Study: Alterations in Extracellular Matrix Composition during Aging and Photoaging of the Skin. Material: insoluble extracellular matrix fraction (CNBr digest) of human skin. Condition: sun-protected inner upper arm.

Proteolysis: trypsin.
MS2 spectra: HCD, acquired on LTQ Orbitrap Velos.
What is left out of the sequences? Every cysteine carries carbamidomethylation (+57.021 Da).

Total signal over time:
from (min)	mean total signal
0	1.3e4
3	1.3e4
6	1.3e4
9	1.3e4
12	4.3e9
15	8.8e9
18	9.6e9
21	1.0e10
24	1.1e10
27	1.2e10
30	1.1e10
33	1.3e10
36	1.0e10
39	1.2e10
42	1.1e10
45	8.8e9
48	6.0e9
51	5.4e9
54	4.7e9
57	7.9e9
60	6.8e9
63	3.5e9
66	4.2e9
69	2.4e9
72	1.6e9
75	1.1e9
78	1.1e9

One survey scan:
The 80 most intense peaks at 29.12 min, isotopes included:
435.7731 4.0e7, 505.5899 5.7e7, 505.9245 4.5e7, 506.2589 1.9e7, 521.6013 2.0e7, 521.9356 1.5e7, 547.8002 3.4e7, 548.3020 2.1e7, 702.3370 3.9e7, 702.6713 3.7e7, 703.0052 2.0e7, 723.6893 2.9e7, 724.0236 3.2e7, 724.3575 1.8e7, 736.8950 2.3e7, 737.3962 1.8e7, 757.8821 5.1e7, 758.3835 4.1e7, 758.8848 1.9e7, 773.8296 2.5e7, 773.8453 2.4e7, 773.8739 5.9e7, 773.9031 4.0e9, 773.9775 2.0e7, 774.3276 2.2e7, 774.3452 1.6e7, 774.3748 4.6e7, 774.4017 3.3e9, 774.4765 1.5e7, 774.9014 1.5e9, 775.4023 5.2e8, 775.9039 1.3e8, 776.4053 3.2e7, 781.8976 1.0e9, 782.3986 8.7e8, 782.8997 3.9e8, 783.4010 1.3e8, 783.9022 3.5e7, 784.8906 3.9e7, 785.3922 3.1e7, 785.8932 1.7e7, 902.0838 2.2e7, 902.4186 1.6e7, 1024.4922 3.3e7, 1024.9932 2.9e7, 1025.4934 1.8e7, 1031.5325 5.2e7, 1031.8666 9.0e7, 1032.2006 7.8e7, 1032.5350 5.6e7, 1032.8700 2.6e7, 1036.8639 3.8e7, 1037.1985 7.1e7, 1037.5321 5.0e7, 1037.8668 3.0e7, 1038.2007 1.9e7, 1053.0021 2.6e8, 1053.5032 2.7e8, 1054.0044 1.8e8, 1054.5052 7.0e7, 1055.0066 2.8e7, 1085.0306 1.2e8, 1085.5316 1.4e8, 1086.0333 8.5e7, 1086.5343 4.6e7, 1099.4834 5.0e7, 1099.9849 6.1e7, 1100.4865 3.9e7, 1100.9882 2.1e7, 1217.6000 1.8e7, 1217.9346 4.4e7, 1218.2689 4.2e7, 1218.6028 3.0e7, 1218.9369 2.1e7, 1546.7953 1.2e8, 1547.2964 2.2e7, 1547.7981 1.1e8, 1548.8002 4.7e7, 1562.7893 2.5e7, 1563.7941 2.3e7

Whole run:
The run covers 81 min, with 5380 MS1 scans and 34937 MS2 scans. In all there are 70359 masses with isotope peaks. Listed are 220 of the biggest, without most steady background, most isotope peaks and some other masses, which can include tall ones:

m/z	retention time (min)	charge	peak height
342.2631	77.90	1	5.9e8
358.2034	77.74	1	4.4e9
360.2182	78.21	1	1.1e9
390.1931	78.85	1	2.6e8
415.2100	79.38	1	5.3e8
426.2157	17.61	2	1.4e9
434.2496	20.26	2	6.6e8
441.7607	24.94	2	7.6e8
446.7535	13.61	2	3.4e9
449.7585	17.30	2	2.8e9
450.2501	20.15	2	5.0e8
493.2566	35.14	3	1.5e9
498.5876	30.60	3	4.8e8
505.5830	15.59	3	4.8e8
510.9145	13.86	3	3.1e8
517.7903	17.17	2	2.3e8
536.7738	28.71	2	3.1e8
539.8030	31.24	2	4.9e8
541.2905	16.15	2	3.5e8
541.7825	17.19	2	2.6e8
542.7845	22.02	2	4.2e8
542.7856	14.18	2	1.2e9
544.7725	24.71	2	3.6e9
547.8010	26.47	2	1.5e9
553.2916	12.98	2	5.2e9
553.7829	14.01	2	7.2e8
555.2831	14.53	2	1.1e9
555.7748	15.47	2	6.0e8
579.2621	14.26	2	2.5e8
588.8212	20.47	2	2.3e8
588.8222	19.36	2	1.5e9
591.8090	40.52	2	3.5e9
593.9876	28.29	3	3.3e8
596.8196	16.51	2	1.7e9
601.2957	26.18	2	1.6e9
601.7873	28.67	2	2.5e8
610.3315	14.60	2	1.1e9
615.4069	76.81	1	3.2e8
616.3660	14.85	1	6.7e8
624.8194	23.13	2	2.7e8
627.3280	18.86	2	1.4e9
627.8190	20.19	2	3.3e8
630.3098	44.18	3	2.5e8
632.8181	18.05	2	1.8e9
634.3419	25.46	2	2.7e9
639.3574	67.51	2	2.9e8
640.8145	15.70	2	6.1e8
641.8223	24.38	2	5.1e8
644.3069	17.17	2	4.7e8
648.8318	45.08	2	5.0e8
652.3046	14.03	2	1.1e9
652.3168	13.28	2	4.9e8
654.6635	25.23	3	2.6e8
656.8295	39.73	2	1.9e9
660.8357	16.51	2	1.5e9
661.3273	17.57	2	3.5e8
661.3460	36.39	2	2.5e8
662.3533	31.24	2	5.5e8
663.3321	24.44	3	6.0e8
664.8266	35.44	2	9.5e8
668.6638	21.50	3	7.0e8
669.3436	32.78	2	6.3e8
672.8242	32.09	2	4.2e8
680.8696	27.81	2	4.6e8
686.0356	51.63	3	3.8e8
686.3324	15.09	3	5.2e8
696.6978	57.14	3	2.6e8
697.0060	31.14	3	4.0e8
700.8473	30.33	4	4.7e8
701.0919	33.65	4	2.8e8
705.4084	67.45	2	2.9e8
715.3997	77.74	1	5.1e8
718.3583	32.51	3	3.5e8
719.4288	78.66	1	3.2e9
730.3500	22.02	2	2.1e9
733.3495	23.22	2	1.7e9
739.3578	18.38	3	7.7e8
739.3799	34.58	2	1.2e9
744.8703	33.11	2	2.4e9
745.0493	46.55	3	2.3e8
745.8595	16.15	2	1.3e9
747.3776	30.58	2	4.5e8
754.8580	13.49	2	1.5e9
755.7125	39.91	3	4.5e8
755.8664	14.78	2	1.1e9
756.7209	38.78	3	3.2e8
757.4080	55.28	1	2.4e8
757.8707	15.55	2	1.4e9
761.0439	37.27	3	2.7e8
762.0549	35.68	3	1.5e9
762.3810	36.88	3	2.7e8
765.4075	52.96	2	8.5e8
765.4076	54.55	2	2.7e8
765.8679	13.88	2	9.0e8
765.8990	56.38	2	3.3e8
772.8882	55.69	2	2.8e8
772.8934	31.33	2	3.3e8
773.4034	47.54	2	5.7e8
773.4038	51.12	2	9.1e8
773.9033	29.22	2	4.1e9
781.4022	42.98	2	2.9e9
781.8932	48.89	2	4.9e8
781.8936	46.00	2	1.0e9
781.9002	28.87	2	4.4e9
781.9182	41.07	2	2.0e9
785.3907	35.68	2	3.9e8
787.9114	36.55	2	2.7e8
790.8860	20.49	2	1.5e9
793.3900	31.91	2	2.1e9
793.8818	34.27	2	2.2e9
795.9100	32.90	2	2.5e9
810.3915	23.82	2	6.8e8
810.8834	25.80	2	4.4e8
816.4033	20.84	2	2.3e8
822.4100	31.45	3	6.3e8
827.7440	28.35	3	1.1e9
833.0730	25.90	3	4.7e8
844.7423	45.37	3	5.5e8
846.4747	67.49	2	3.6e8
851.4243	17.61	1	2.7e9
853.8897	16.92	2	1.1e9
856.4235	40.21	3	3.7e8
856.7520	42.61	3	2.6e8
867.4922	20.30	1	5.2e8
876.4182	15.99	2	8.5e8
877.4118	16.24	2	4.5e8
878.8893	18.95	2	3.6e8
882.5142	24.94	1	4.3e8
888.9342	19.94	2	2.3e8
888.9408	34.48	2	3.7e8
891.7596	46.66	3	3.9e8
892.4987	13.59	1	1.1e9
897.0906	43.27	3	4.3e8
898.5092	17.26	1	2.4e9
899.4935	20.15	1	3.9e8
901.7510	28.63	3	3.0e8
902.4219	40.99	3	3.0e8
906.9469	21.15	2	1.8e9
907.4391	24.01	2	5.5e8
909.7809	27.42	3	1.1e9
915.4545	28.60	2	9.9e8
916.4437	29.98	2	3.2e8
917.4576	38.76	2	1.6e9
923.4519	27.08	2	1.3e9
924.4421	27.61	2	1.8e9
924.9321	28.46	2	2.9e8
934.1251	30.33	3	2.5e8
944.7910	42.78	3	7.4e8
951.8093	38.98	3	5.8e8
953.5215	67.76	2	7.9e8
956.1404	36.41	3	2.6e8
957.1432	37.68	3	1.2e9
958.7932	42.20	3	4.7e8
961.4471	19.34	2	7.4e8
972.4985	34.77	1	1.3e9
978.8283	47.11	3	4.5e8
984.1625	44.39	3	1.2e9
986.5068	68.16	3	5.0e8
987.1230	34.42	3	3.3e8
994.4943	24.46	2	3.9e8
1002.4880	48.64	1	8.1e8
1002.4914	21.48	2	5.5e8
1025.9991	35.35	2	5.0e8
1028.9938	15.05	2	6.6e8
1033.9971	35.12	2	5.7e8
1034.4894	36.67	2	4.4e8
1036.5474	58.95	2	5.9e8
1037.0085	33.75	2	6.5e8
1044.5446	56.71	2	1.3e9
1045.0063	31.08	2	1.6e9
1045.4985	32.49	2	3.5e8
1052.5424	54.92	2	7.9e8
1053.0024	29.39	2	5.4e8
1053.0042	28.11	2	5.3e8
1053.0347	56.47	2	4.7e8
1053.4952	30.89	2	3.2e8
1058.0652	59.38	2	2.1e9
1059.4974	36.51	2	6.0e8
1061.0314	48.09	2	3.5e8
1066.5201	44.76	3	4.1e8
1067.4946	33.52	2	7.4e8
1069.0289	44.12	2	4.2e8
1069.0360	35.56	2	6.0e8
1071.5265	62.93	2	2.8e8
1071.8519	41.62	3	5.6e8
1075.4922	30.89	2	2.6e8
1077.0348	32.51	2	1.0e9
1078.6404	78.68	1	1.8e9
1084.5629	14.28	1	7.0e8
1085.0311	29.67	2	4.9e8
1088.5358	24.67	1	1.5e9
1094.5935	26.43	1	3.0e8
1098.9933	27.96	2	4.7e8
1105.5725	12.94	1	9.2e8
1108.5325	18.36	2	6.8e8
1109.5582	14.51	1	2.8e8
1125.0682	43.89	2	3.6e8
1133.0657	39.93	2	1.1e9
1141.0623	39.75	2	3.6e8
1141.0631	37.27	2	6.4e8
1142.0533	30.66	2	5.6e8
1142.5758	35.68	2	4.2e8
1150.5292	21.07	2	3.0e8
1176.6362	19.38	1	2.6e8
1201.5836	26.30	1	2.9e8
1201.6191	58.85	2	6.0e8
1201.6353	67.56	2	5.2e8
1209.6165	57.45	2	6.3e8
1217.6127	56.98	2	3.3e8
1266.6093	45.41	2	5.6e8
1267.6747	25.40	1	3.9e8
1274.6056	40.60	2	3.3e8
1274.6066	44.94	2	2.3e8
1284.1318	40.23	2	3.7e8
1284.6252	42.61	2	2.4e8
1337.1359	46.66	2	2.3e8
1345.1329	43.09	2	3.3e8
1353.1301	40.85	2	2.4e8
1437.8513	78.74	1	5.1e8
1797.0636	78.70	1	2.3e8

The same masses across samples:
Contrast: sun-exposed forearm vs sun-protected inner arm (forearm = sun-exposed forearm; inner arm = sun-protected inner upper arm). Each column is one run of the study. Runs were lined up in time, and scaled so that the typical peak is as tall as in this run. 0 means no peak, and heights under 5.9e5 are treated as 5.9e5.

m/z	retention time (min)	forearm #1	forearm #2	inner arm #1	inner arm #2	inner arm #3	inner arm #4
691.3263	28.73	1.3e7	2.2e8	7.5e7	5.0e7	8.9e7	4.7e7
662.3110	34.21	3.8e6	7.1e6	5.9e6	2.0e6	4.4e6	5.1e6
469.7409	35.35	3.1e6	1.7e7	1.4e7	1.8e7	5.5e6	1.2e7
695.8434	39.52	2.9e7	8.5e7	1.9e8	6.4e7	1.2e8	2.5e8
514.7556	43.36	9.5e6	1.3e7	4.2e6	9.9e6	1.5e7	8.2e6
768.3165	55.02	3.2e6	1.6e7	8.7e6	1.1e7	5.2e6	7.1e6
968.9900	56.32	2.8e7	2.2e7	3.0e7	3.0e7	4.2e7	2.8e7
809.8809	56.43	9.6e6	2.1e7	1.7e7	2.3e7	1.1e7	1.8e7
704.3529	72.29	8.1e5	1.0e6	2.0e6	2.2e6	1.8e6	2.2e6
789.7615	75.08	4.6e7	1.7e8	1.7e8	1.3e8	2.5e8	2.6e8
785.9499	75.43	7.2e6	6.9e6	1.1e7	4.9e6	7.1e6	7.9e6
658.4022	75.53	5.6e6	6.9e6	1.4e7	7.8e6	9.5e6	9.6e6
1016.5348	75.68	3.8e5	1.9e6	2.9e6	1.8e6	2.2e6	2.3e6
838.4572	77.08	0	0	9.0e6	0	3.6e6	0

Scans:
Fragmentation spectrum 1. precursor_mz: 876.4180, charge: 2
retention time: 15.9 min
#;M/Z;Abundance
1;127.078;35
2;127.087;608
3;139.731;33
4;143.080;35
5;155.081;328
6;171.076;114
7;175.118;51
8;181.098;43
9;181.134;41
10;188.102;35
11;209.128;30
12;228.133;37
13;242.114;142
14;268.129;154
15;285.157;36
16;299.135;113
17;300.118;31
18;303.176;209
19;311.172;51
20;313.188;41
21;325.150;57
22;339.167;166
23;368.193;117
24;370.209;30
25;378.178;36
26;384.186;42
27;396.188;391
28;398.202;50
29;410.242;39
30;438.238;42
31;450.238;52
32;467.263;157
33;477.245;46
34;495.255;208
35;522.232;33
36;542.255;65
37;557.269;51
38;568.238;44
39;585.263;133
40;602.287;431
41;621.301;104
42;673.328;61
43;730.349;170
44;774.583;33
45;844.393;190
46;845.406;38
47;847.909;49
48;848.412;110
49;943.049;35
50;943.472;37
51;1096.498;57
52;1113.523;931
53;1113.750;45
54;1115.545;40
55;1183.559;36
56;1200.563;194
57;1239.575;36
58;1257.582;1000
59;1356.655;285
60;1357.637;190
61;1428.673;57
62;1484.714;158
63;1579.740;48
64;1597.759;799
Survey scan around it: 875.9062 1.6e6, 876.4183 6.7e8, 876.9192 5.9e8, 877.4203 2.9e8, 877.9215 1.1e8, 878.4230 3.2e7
Call: GPP(ox)GAVGSP(ox)GVNGAP(ox)GEAGR
Chance of being right: 75%
Protein: Collagen alpha-2(I) chain (COL1A2, P08123), if the peptide is right
Peak annotations: y1 175.12 | y3 303.18 | y6 602.29 | y7 673.33 | y8 730.35 | y9 844.39 | y12 1113.52 | y12²⁺ 557.27 | y13 1200.56 | y14 1257.58 | y15 1356.66 | y17 1484.71 | y18 1597.76 | y19²⁺ 847.91 | b2 155.08 | b3 268.13 | b4 325.15 | b5 396.19 | b6 495.26 | y6-NH3 585.26 | y12-NH3 1096.50 | y14-H2O 1239.58 | y18-H2O 1579.74 | b5-H2O 378.18 | b6-H2O 477.25 | b8-H2O 621.30 | a2 127.09 | a5 368.19 | a6 467.26 | int(P(ox)G-CO) 143.08 | int(P(ox)G) 171.08 | int(GAV) 228.13 | int(P(ox)GA) 242.11 | int(GAVG) 285.16 | int(GAP(ox)G) 299.14 | int(P(ox)GE) 300.12 | int(PP(ox)GA) 339.17 | int(P(ox)GVN) 384.19 | int(P(ox)GAVG) 398.20 | int(PP(ox)GAV) 438.24 | y9 M+1 845.41 | y15 M+1 1357.64

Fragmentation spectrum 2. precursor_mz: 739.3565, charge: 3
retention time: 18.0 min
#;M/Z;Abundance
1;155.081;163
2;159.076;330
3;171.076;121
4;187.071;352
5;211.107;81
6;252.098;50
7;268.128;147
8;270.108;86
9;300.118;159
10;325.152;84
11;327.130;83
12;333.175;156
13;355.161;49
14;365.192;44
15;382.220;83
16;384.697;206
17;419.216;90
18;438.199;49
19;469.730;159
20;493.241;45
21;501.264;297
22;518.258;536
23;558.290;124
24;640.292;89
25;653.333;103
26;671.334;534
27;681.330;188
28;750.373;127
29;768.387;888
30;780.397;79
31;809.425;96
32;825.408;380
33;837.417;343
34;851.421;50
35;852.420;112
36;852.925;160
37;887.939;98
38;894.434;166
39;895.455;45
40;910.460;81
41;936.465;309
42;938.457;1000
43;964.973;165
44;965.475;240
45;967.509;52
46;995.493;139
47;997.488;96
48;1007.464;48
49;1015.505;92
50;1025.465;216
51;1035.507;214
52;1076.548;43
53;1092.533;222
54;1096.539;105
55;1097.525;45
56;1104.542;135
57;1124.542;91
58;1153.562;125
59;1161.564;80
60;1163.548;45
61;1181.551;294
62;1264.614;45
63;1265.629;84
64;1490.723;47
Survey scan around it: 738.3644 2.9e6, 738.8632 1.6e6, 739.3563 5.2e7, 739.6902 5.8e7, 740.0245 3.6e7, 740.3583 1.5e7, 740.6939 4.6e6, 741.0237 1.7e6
Call: GETGPAGRP(ox)GEVGPP(ox)GPP(ox)GPAGEK
Chance of being right: 70%
Protein: Collagen alpha-1(I) chain (COL1A1, P02452), if the peptide is right
Peak annotations: y3 333.18 | y5 501.26 | y6 558.29 | y7 671.33 | y8 768.39 | y8²⁺ 384.70 | y9 825.41 | y10 938.46 | y10²⁺ 469.73 | y11 1035.51 | y11²⁺ 518.26 | y12 1092.53 | y16 1490.72 | y18²⁺ 852.42 | y19²⁺ 887.94 | y20²⁺ 936.47 | y21²⁺ 964.97 | y22²⁺ 1015.51 | b2 187.07 | b11 1025.47 | b13 1181.55 | y8-H2O 750.37 | b3-H2O 270.11 | b4-H2O 327.13 | b13-H2O 1163.55 | a2 159.08 | a13 1153.56 | int(GP) 155.08 | int(P(ox)G) 171.08 | int(PP(ox)) 211.11 | int(GPP(ox)) 268.13 | int(P(ox)GE) 300.12 | int(GPP(ox)G) 325.15 | int(PAGE) 355.16 | int(PAGR) 382.22 | int(P(ox)GPP(ox)G) 438.20 | int(PP(ox)GPAG) 493.24 | y18²⁺ M+1 852.93 | y21²⁺ M+1 965.48

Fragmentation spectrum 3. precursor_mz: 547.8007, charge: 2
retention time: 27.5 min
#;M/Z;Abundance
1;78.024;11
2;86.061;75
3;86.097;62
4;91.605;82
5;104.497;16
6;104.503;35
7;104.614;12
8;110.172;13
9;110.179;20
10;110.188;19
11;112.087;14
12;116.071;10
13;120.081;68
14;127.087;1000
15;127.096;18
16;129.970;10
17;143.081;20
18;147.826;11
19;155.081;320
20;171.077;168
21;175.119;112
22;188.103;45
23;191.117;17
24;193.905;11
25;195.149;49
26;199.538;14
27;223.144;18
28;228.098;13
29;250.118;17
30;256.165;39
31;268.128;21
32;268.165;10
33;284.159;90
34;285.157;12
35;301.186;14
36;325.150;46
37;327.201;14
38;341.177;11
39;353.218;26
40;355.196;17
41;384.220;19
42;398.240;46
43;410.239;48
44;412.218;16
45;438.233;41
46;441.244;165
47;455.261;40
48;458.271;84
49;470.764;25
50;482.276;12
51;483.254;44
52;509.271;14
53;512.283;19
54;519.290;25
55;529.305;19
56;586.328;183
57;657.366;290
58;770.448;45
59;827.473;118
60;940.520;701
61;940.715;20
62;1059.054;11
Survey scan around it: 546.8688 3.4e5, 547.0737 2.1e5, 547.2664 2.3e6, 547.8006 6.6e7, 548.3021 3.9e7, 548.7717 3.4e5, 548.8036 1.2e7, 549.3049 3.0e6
Call: GPP(ox)GLAGAP(ox)GLR
Chance of being right: 75%
Protein: Collagen alpha-1(III) chain (COL3A1, P02461), if the peptide is right
Peak annotations: y1 175.12 | y4 458.27 | y5 529.31 | y6 586.33 | y7 657.37 | y8 770.45 | y9 827.47 | y10 940.52 | y10²⁺ 470.76 | y11²⁺ 519.29 | b2 155.08 | b3 268.13 | b4 325.15 | b5 438.23 | b6 509.27 | y4-NH3 441.24 | y5-NH3 512.28 | y6-NH3²⁺ 285.16 | b3-H2O 250.12 | a2 127.09 | a5 410.24 | int(P(ox)G-CO) 143.08 | int(P(ox)G) 171.08 | int(P(ox)GL) 284.16 | int(P(ox)GLA) 355.20 | int(P(ox)GLAG) 412.22 | int(P(ox)GLAGA) 483.25 | Imm-L/I 86.10 | Imm-R-NH3 112.09

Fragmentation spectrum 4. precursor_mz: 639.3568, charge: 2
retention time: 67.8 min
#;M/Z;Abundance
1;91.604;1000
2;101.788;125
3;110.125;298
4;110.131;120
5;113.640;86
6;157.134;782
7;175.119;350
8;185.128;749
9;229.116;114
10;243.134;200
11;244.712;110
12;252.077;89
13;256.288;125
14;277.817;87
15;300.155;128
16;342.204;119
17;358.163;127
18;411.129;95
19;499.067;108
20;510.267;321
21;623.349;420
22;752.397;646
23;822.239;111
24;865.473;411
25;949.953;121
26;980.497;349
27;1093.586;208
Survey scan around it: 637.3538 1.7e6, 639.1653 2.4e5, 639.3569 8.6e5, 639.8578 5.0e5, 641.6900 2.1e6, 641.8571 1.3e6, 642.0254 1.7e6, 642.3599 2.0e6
Call: LALDLEIATYR
Chance of being right: 80%
Lower-ranked matches: LALDIEIATYR 15%
I/L variants: identical fragment masses.
Protein: Keratin, type II cytoskeletal 1 (KRT1, P04264) (or a close relative)
Peak annotations for the first candidate: y1 175.12 | y4 510.27 | y5 623.35 | y6 752.40 | y7 865.47 | y8 980.50 | y9 1093.59 | b2 185.13 | a2 157.13 | int(LD) 229.12 | int(LE) 243.13 | int(ALD) 300.16 | int(LDL) 342.20 | int(DLE) 358.16

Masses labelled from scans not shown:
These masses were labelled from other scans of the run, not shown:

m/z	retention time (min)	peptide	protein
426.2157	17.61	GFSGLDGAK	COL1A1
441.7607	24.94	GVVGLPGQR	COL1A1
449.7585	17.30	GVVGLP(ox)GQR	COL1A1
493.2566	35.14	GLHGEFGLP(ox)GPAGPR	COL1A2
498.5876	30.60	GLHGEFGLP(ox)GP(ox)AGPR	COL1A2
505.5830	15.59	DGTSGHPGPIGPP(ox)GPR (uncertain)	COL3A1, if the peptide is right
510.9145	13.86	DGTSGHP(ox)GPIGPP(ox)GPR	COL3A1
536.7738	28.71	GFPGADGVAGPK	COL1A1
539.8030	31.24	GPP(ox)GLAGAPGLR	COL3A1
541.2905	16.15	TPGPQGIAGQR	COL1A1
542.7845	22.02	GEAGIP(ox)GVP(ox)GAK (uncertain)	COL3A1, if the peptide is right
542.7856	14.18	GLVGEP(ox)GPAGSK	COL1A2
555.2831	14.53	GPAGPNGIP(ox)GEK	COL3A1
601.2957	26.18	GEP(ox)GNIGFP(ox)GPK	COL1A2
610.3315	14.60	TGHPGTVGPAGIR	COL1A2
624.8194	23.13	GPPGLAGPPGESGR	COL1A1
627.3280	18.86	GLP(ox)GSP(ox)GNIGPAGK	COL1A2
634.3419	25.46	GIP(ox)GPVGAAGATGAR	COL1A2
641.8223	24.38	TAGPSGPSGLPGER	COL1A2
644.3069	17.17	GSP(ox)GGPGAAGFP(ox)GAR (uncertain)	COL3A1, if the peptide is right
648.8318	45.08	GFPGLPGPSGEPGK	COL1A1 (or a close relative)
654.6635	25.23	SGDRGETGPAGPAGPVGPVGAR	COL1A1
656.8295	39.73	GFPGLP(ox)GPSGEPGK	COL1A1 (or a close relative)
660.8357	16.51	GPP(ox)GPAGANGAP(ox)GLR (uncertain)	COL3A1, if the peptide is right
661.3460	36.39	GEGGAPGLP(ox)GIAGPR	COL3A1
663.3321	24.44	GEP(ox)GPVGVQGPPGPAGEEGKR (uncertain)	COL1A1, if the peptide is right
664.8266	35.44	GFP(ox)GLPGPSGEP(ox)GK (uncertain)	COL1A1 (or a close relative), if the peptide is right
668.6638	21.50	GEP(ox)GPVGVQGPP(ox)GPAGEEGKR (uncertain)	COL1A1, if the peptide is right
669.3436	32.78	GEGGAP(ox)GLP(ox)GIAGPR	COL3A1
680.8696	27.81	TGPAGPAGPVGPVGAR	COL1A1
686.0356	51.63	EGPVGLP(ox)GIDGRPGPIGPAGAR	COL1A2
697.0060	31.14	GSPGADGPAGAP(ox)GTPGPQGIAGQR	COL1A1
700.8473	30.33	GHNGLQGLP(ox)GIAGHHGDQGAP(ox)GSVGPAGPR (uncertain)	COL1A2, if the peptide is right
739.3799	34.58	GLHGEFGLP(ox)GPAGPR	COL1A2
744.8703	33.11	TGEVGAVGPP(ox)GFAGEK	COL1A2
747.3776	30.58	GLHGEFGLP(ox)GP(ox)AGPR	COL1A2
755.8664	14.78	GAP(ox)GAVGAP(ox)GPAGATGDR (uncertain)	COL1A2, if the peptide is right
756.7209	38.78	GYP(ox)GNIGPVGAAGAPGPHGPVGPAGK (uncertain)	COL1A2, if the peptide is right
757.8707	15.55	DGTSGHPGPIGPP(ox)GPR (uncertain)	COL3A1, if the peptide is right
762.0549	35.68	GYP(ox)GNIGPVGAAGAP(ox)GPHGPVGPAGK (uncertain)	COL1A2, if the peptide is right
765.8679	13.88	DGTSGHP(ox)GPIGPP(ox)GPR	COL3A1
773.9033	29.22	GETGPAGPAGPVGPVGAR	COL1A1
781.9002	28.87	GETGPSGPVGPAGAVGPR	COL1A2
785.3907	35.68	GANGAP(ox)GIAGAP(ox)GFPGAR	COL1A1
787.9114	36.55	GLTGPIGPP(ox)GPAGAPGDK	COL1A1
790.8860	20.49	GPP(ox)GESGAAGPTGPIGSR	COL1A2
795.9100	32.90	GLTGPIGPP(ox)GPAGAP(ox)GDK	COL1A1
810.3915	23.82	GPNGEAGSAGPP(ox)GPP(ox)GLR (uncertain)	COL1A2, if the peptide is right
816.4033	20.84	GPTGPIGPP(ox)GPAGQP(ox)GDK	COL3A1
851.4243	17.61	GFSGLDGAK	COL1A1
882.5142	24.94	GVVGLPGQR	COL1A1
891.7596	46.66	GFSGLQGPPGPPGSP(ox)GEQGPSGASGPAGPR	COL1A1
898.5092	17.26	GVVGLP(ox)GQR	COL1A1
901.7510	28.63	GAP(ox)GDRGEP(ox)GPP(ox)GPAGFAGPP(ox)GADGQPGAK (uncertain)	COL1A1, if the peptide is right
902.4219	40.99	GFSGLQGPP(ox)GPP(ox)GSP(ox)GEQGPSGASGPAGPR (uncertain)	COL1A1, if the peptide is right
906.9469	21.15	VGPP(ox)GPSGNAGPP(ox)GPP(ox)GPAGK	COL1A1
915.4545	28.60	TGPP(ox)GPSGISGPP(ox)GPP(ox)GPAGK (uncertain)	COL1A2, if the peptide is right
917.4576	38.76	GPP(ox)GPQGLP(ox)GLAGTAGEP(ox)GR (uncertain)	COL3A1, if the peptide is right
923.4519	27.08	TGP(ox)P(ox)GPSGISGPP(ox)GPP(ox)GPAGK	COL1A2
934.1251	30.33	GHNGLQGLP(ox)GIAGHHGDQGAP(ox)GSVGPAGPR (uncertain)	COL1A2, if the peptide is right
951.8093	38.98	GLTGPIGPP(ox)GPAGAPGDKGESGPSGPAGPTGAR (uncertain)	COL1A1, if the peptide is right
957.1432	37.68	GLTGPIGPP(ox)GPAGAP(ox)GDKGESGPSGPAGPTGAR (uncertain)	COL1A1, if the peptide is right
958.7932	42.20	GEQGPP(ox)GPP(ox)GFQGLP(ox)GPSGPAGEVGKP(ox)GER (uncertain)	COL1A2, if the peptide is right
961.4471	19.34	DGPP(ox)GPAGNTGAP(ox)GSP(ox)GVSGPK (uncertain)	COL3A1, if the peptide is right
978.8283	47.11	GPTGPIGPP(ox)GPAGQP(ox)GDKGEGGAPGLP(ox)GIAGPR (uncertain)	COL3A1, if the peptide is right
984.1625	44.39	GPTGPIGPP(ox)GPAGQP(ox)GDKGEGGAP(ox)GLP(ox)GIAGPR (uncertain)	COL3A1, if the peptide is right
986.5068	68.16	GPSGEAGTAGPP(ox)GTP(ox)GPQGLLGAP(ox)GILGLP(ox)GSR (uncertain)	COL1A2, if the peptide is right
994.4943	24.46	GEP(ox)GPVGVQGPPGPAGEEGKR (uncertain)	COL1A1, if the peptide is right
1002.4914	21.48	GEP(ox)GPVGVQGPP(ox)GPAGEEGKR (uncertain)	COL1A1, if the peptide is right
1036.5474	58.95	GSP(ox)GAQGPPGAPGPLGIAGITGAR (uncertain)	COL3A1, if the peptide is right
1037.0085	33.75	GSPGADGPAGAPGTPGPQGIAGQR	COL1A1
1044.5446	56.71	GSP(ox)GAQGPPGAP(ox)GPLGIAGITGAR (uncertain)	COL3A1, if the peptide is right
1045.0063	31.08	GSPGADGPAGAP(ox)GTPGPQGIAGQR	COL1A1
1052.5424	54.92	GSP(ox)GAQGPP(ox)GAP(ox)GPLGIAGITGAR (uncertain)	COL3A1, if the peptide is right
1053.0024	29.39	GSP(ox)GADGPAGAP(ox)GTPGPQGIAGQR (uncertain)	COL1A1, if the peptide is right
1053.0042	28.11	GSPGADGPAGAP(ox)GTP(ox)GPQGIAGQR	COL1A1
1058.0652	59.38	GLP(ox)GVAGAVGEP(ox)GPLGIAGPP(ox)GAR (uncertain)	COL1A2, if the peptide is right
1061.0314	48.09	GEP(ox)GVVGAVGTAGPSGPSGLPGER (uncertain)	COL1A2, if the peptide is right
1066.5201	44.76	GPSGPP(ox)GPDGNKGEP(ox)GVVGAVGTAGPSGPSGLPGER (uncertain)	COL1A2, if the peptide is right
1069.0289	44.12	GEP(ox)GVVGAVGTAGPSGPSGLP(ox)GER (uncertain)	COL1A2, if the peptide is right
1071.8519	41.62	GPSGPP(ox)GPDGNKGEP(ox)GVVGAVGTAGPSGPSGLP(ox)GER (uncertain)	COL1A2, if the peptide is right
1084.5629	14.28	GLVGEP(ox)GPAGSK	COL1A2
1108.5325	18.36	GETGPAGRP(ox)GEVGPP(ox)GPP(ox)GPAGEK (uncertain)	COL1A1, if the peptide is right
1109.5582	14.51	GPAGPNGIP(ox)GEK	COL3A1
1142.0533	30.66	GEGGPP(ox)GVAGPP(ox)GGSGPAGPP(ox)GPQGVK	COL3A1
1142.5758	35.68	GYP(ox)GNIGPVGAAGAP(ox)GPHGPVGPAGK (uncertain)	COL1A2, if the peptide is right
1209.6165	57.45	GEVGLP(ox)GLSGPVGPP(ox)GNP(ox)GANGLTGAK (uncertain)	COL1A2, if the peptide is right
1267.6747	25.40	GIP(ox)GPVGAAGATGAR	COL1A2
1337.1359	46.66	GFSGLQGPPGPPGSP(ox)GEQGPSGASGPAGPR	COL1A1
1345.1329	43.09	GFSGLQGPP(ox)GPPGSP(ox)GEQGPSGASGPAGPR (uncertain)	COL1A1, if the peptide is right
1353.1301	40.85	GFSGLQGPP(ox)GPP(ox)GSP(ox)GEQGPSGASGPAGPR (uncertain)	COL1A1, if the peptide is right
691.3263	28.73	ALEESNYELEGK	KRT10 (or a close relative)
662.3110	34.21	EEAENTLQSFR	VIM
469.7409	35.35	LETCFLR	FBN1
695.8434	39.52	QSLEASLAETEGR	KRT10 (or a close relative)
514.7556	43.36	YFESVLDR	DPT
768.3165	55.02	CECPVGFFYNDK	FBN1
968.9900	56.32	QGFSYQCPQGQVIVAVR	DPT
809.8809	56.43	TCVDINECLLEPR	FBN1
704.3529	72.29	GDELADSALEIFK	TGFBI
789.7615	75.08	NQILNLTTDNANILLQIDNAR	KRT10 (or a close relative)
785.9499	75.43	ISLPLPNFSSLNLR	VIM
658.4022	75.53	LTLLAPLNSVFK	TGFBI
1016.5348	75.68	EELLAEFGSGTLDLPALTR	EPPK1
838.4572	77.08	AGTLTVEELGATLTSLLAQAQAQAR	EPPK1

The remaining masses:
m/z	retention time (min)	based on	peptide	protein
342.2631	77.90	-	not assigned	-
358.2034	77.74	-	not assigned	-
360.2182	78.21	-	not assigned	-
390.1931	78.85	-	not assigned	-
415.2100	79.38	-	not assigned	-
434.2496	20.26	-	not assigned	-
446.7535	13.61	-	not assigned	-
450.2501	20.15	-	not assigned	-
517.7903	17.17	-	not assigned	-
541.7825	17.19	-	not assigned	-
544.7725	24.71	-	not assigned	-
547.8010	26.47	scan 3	GPP(ox)GLAGAP(ox)GLR (uncertain)	COL3A1, if the peptide is right
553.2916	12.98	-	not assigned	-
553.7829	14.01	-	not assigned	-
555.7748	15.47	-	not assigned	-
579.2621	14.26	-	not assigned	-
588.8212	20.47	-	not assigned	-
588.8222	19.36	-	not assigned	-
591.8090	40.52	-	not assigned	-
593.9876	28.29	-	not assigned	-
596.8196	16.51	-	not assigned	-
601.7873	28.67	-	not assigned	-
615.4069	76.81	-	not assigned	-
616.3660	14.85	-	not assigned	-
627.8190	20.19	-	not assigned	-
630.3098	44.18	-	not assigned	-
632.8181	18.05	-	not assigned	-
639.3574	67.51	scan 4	LALDLEIATYR (I or L uncertain)	KRT1 (or a close relative)
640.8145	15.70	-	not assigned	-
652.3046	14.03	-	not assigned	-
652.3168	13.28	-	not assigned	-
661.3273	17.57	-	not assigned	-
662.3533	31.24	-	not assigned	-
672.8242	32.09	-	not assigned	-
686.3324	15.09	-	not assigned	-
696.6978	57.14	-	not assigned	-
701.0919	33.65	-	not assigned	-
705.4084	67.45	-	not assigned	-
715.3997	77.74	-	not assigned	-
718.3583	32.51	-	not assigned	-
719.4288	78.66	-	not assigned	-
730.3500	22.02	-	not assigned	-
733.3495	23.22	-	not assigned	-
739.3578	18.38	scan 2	GETGPAGRP(ox)GEVGPP(ox)GPP(ox)GPAGEK (uncertain)	COL1A1, if the peptide is right
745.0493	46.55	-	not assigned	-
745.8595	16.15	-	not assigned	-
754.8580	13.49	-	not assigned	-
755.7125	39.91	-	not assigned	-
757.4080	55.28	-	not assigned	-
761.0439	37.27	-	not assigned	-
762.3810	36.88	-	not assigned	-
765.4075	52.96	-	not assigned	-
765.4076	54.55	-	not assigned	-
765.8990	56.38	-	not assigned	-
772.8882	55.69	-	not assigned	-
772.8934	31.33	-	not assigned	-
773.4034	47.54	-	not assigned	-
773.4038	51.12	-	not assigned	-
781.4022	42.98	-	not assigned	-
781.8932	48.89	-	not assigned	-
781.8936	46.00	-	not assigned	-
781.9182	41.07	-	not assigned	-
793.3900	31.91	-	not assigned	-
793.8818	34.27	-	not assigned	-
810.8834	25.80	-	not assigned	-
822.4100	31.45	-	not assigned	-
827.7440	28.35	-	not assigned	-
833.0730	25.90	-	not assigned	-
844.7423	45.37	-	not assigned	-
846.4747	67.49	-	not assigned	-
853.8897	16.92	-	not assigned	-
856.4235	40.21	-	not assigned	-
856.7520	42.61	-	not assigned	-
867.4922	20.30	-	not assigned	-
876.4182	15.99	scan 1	GPP(ox)GAVGSP(ox)GVNGAP(ox)GEAGR (uncertain)	COL1A2, if the peptide is right
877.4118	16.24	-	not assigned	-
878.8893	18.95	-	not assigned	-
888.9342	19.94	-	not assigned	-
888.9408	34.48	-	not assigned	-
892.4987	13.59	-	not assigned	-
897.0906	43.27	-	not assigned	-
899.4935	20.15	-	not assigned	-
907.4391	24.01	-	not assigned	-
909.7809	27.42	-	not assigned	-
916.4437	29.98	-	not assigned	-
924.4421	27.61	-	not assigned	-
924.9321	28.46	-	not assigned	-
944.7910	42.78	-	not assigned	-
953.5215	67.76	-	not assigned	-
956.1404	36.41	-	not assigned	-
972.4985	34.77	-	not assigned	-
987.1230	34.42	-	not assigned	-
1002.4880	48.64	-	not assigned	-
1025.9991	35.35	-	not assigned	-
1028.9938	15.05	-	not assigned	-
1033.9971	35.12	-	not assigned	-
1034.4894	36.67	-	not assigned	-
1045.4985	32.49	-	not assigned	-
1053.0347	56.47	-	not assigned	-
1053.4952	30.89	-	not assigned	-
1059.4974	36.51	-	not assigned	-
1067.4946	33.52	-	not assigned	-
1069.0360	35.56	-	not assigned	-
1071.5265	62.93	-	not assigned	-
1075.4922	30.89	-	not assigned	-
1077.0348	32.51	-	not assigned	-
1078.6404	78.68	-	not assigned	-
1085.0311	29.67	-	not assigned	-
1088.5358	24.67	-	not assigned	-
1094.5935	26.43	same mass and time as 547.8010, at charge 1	GPP(ox)GLAGAP(ox)GLR (uncertain)	COL3A1, if the peptide is right
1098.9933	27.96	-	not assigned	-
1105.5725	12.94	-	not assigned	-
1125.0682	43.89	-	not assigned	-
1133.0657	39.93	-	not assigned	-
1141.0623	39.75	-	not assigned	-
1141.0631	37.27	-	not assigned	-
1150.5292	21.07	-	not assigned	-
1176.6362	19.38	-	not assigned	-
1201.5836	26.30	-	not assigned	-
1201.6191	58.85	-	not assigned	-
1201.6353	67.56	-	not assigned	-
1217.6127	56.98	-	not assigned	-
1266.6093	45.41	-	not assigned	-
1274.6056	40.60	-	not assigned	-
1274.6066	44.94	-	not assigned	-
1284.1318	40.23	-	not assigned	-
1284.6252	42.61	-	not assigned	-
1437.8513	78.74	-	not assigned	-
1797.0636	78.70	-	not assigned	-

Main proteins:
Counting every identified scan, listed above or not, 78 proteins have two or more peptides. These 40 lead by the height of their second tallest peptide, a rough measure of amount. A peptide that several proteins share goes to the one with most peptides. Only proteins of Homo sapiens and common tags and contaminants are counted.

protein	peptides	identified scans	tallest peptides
Collagen alpha-2(I) chain (COL1A2, P08123)	76	409	4.4e9 3.3e9 2.7e9
Collagen alpha-1(I) chain (COL1A1, P02452)	87	563	4.1e9 2.8e9 2.5e9
Collagen alpha-1(III) chain (COL3A1, P02461)	52	271	1.6e9 1.5e9 1.5e9
Keratin, type I cytoskeletal 10 (KRT10, P13645)	33	81	2.8e8 2.0e8 1.9e8
Keratin, type II cytoskeletal 1 (KRT1, P04264)	24	58	2.9e8 1.8e8 1.8e8
Keratin, type II cytoskeletal 2 epidermal (KRT2, P35908)	21	30	1.7e8 1.3e8 1.3e8
Decorin (DCN, P07585)	9	17	5.7e7 4.1e7 3.8e7
Elastin (ELN, P15502)	19	30	8.3e7 3.9e7 2.4e7
Keratin, type I cytoskeletal 14 (KRT14, P02533)	16	24	1.3e8 3.7e7 3.0e7
Collagen alpha-2(IV) chain (COL4A2, P08572)	4	6	2.0e8 3.4e7 2.6e6
Trypsin (P00761, Sus scrofa), a common contaminant	5	10	9.5e7 3.2e7 2.5e7
Collagen alpha-2(V) chain (COL5A2, P05997)	6	8	4.0e7 3.2e7 2.3e7
Mimecan (OGN, P20774)	9	10	3.3e7 2.9e7 1.1e7
Keratin, type II cytoskeletal 5 (KRT5, P13647)	14	20	5.7e7 2.6e7 2.5e7
Collagen alpha-1(V) chain (COL5A1, P20908)	4	11	4.2e7 2.5e7 2.1e7
Collagen alpha-3(VI) chain (COL6A3, P12111)	55	77	2.9e7 2.4e7 2.3e7
Lumican (LUM, P51884)	8	10	3.6e7 1.9e7 1.8e7
Biglycan (BGN, P21810)	8	13	2.7e7 1.8e7 1.0e7
Galectin-7 (LGALS7, P47929)	6	10	1.9e7 1.7e7 8.5e6
Collagen alpha-1(VI) chain (COL6A1, P12109)	15	20	3.0e7 1.6e7 1.2e7
Histone H4 (H4C1, P62805)	3	4	1.7e7 1.5e7 3.6e6
Fibrillin-1 (FBN1, P35555)	35	40	1.7e7 1.4e7 9.8e6
Collagen alpha-2(VI) chain (COL6A2, P12110)	8	9	1.4e7 1.2e7 5.9e6
Keratinocyte proline-rich protein (KPRP, Q5T749)	7	13	1.7e7 1.1e7 6.1e6
Vimentin (VIM, P08670)	11	11	3.3e7 1.1e7 8.0e6
Keratin, type I cytoskeletal 9 (KRT9, P35527)	8	9	1.1e7 9.6e6 7.2e6
Transforming growth factor-beta-induced protein ig-h3 (TGFBI, Q15582)	5	5	1.4e7 9.3e6 6.9e6
Microfibril-associated glycoprotein 4 (MFAP4, P55083)	4	9	3.0e7 8.6e6 8.2e6
Hemoglobin subunit delta (HBD, P02042) (or a close relative)	4	5	9.3e6 7.9e6 5.1e6
Desmoplakin (DSP, P15924)	21	23	8.0e6 7.3e6 6.7e6
Albumin (ALB, P02768)	12	14	9.0e6 6.9e6 6.7e6
Junction plakoglobin (JUP, P14923)	10	10	7.2e6 4.8e6 4.5e6
Histone H3.3 (H3-3A, P84243) (or a close relative)	2	2	1.7e7 4.8e6
Desmoglein-1 (DSG1, Q02413)	6	7	5.0e6 4.7e6 3.2e6
Desmocollin-1 (DSC1, Q08554)	4	5	7.5e6 4.6e6 2.1e6
Keratin, type II cytoskeletal 1b (KRT77, Q7Z794)	4	5	5.2e6 4.3e6 2.7e6
Periostin (POSTN, Q15063)	12	12	7.5e6 4.2e6 4.2e6
Dermatopontin (DPT, Q07507)	3	5	3.0e7 4.2e6 3.9e6
Collagen alpha-1(VII) chain (COL7A1, Q02388)	6	7	4.6e6 3.9e6 3.1e6
Filaggrin-2 (FLG2, Q5D862)	2	3	2.7e7 3.7e6

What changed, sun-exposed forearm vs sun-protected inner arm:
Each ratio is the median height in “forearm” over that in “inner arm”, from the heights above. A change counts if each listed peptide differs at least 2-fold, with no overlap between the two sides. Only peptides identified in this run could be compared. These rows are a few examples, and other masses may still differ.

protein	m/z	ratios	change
Vimentin (VIM, P08670)	785.9499, 662.3110	0.94, 1.1	not clearly different
Dermatopontin (DPT, Q07507)	968.9900, 514.7556	0.83, 1.2	not clearly different
Fibrillin-1 (FBN1, P35555)	809.8809, 469.7409, 768.3165	0.87, 0.77, 1.2	not clearly different
Transforming growth factor-beta-induced protein ig-h3 (TGFBI, Q15582)	658.4022, 704.3529	0.65, 0.43	not clearly different
Keratin, type I cytoskeletal 10 (KRT10, P13645)	695.8434, 789.7615, 691.3263	0.37, 0.51, 1.9	not clearly different
Epiplakin (EPPK1, P58107)	838.4572, 1016.5348	under 0.28, 0.55	not clearly different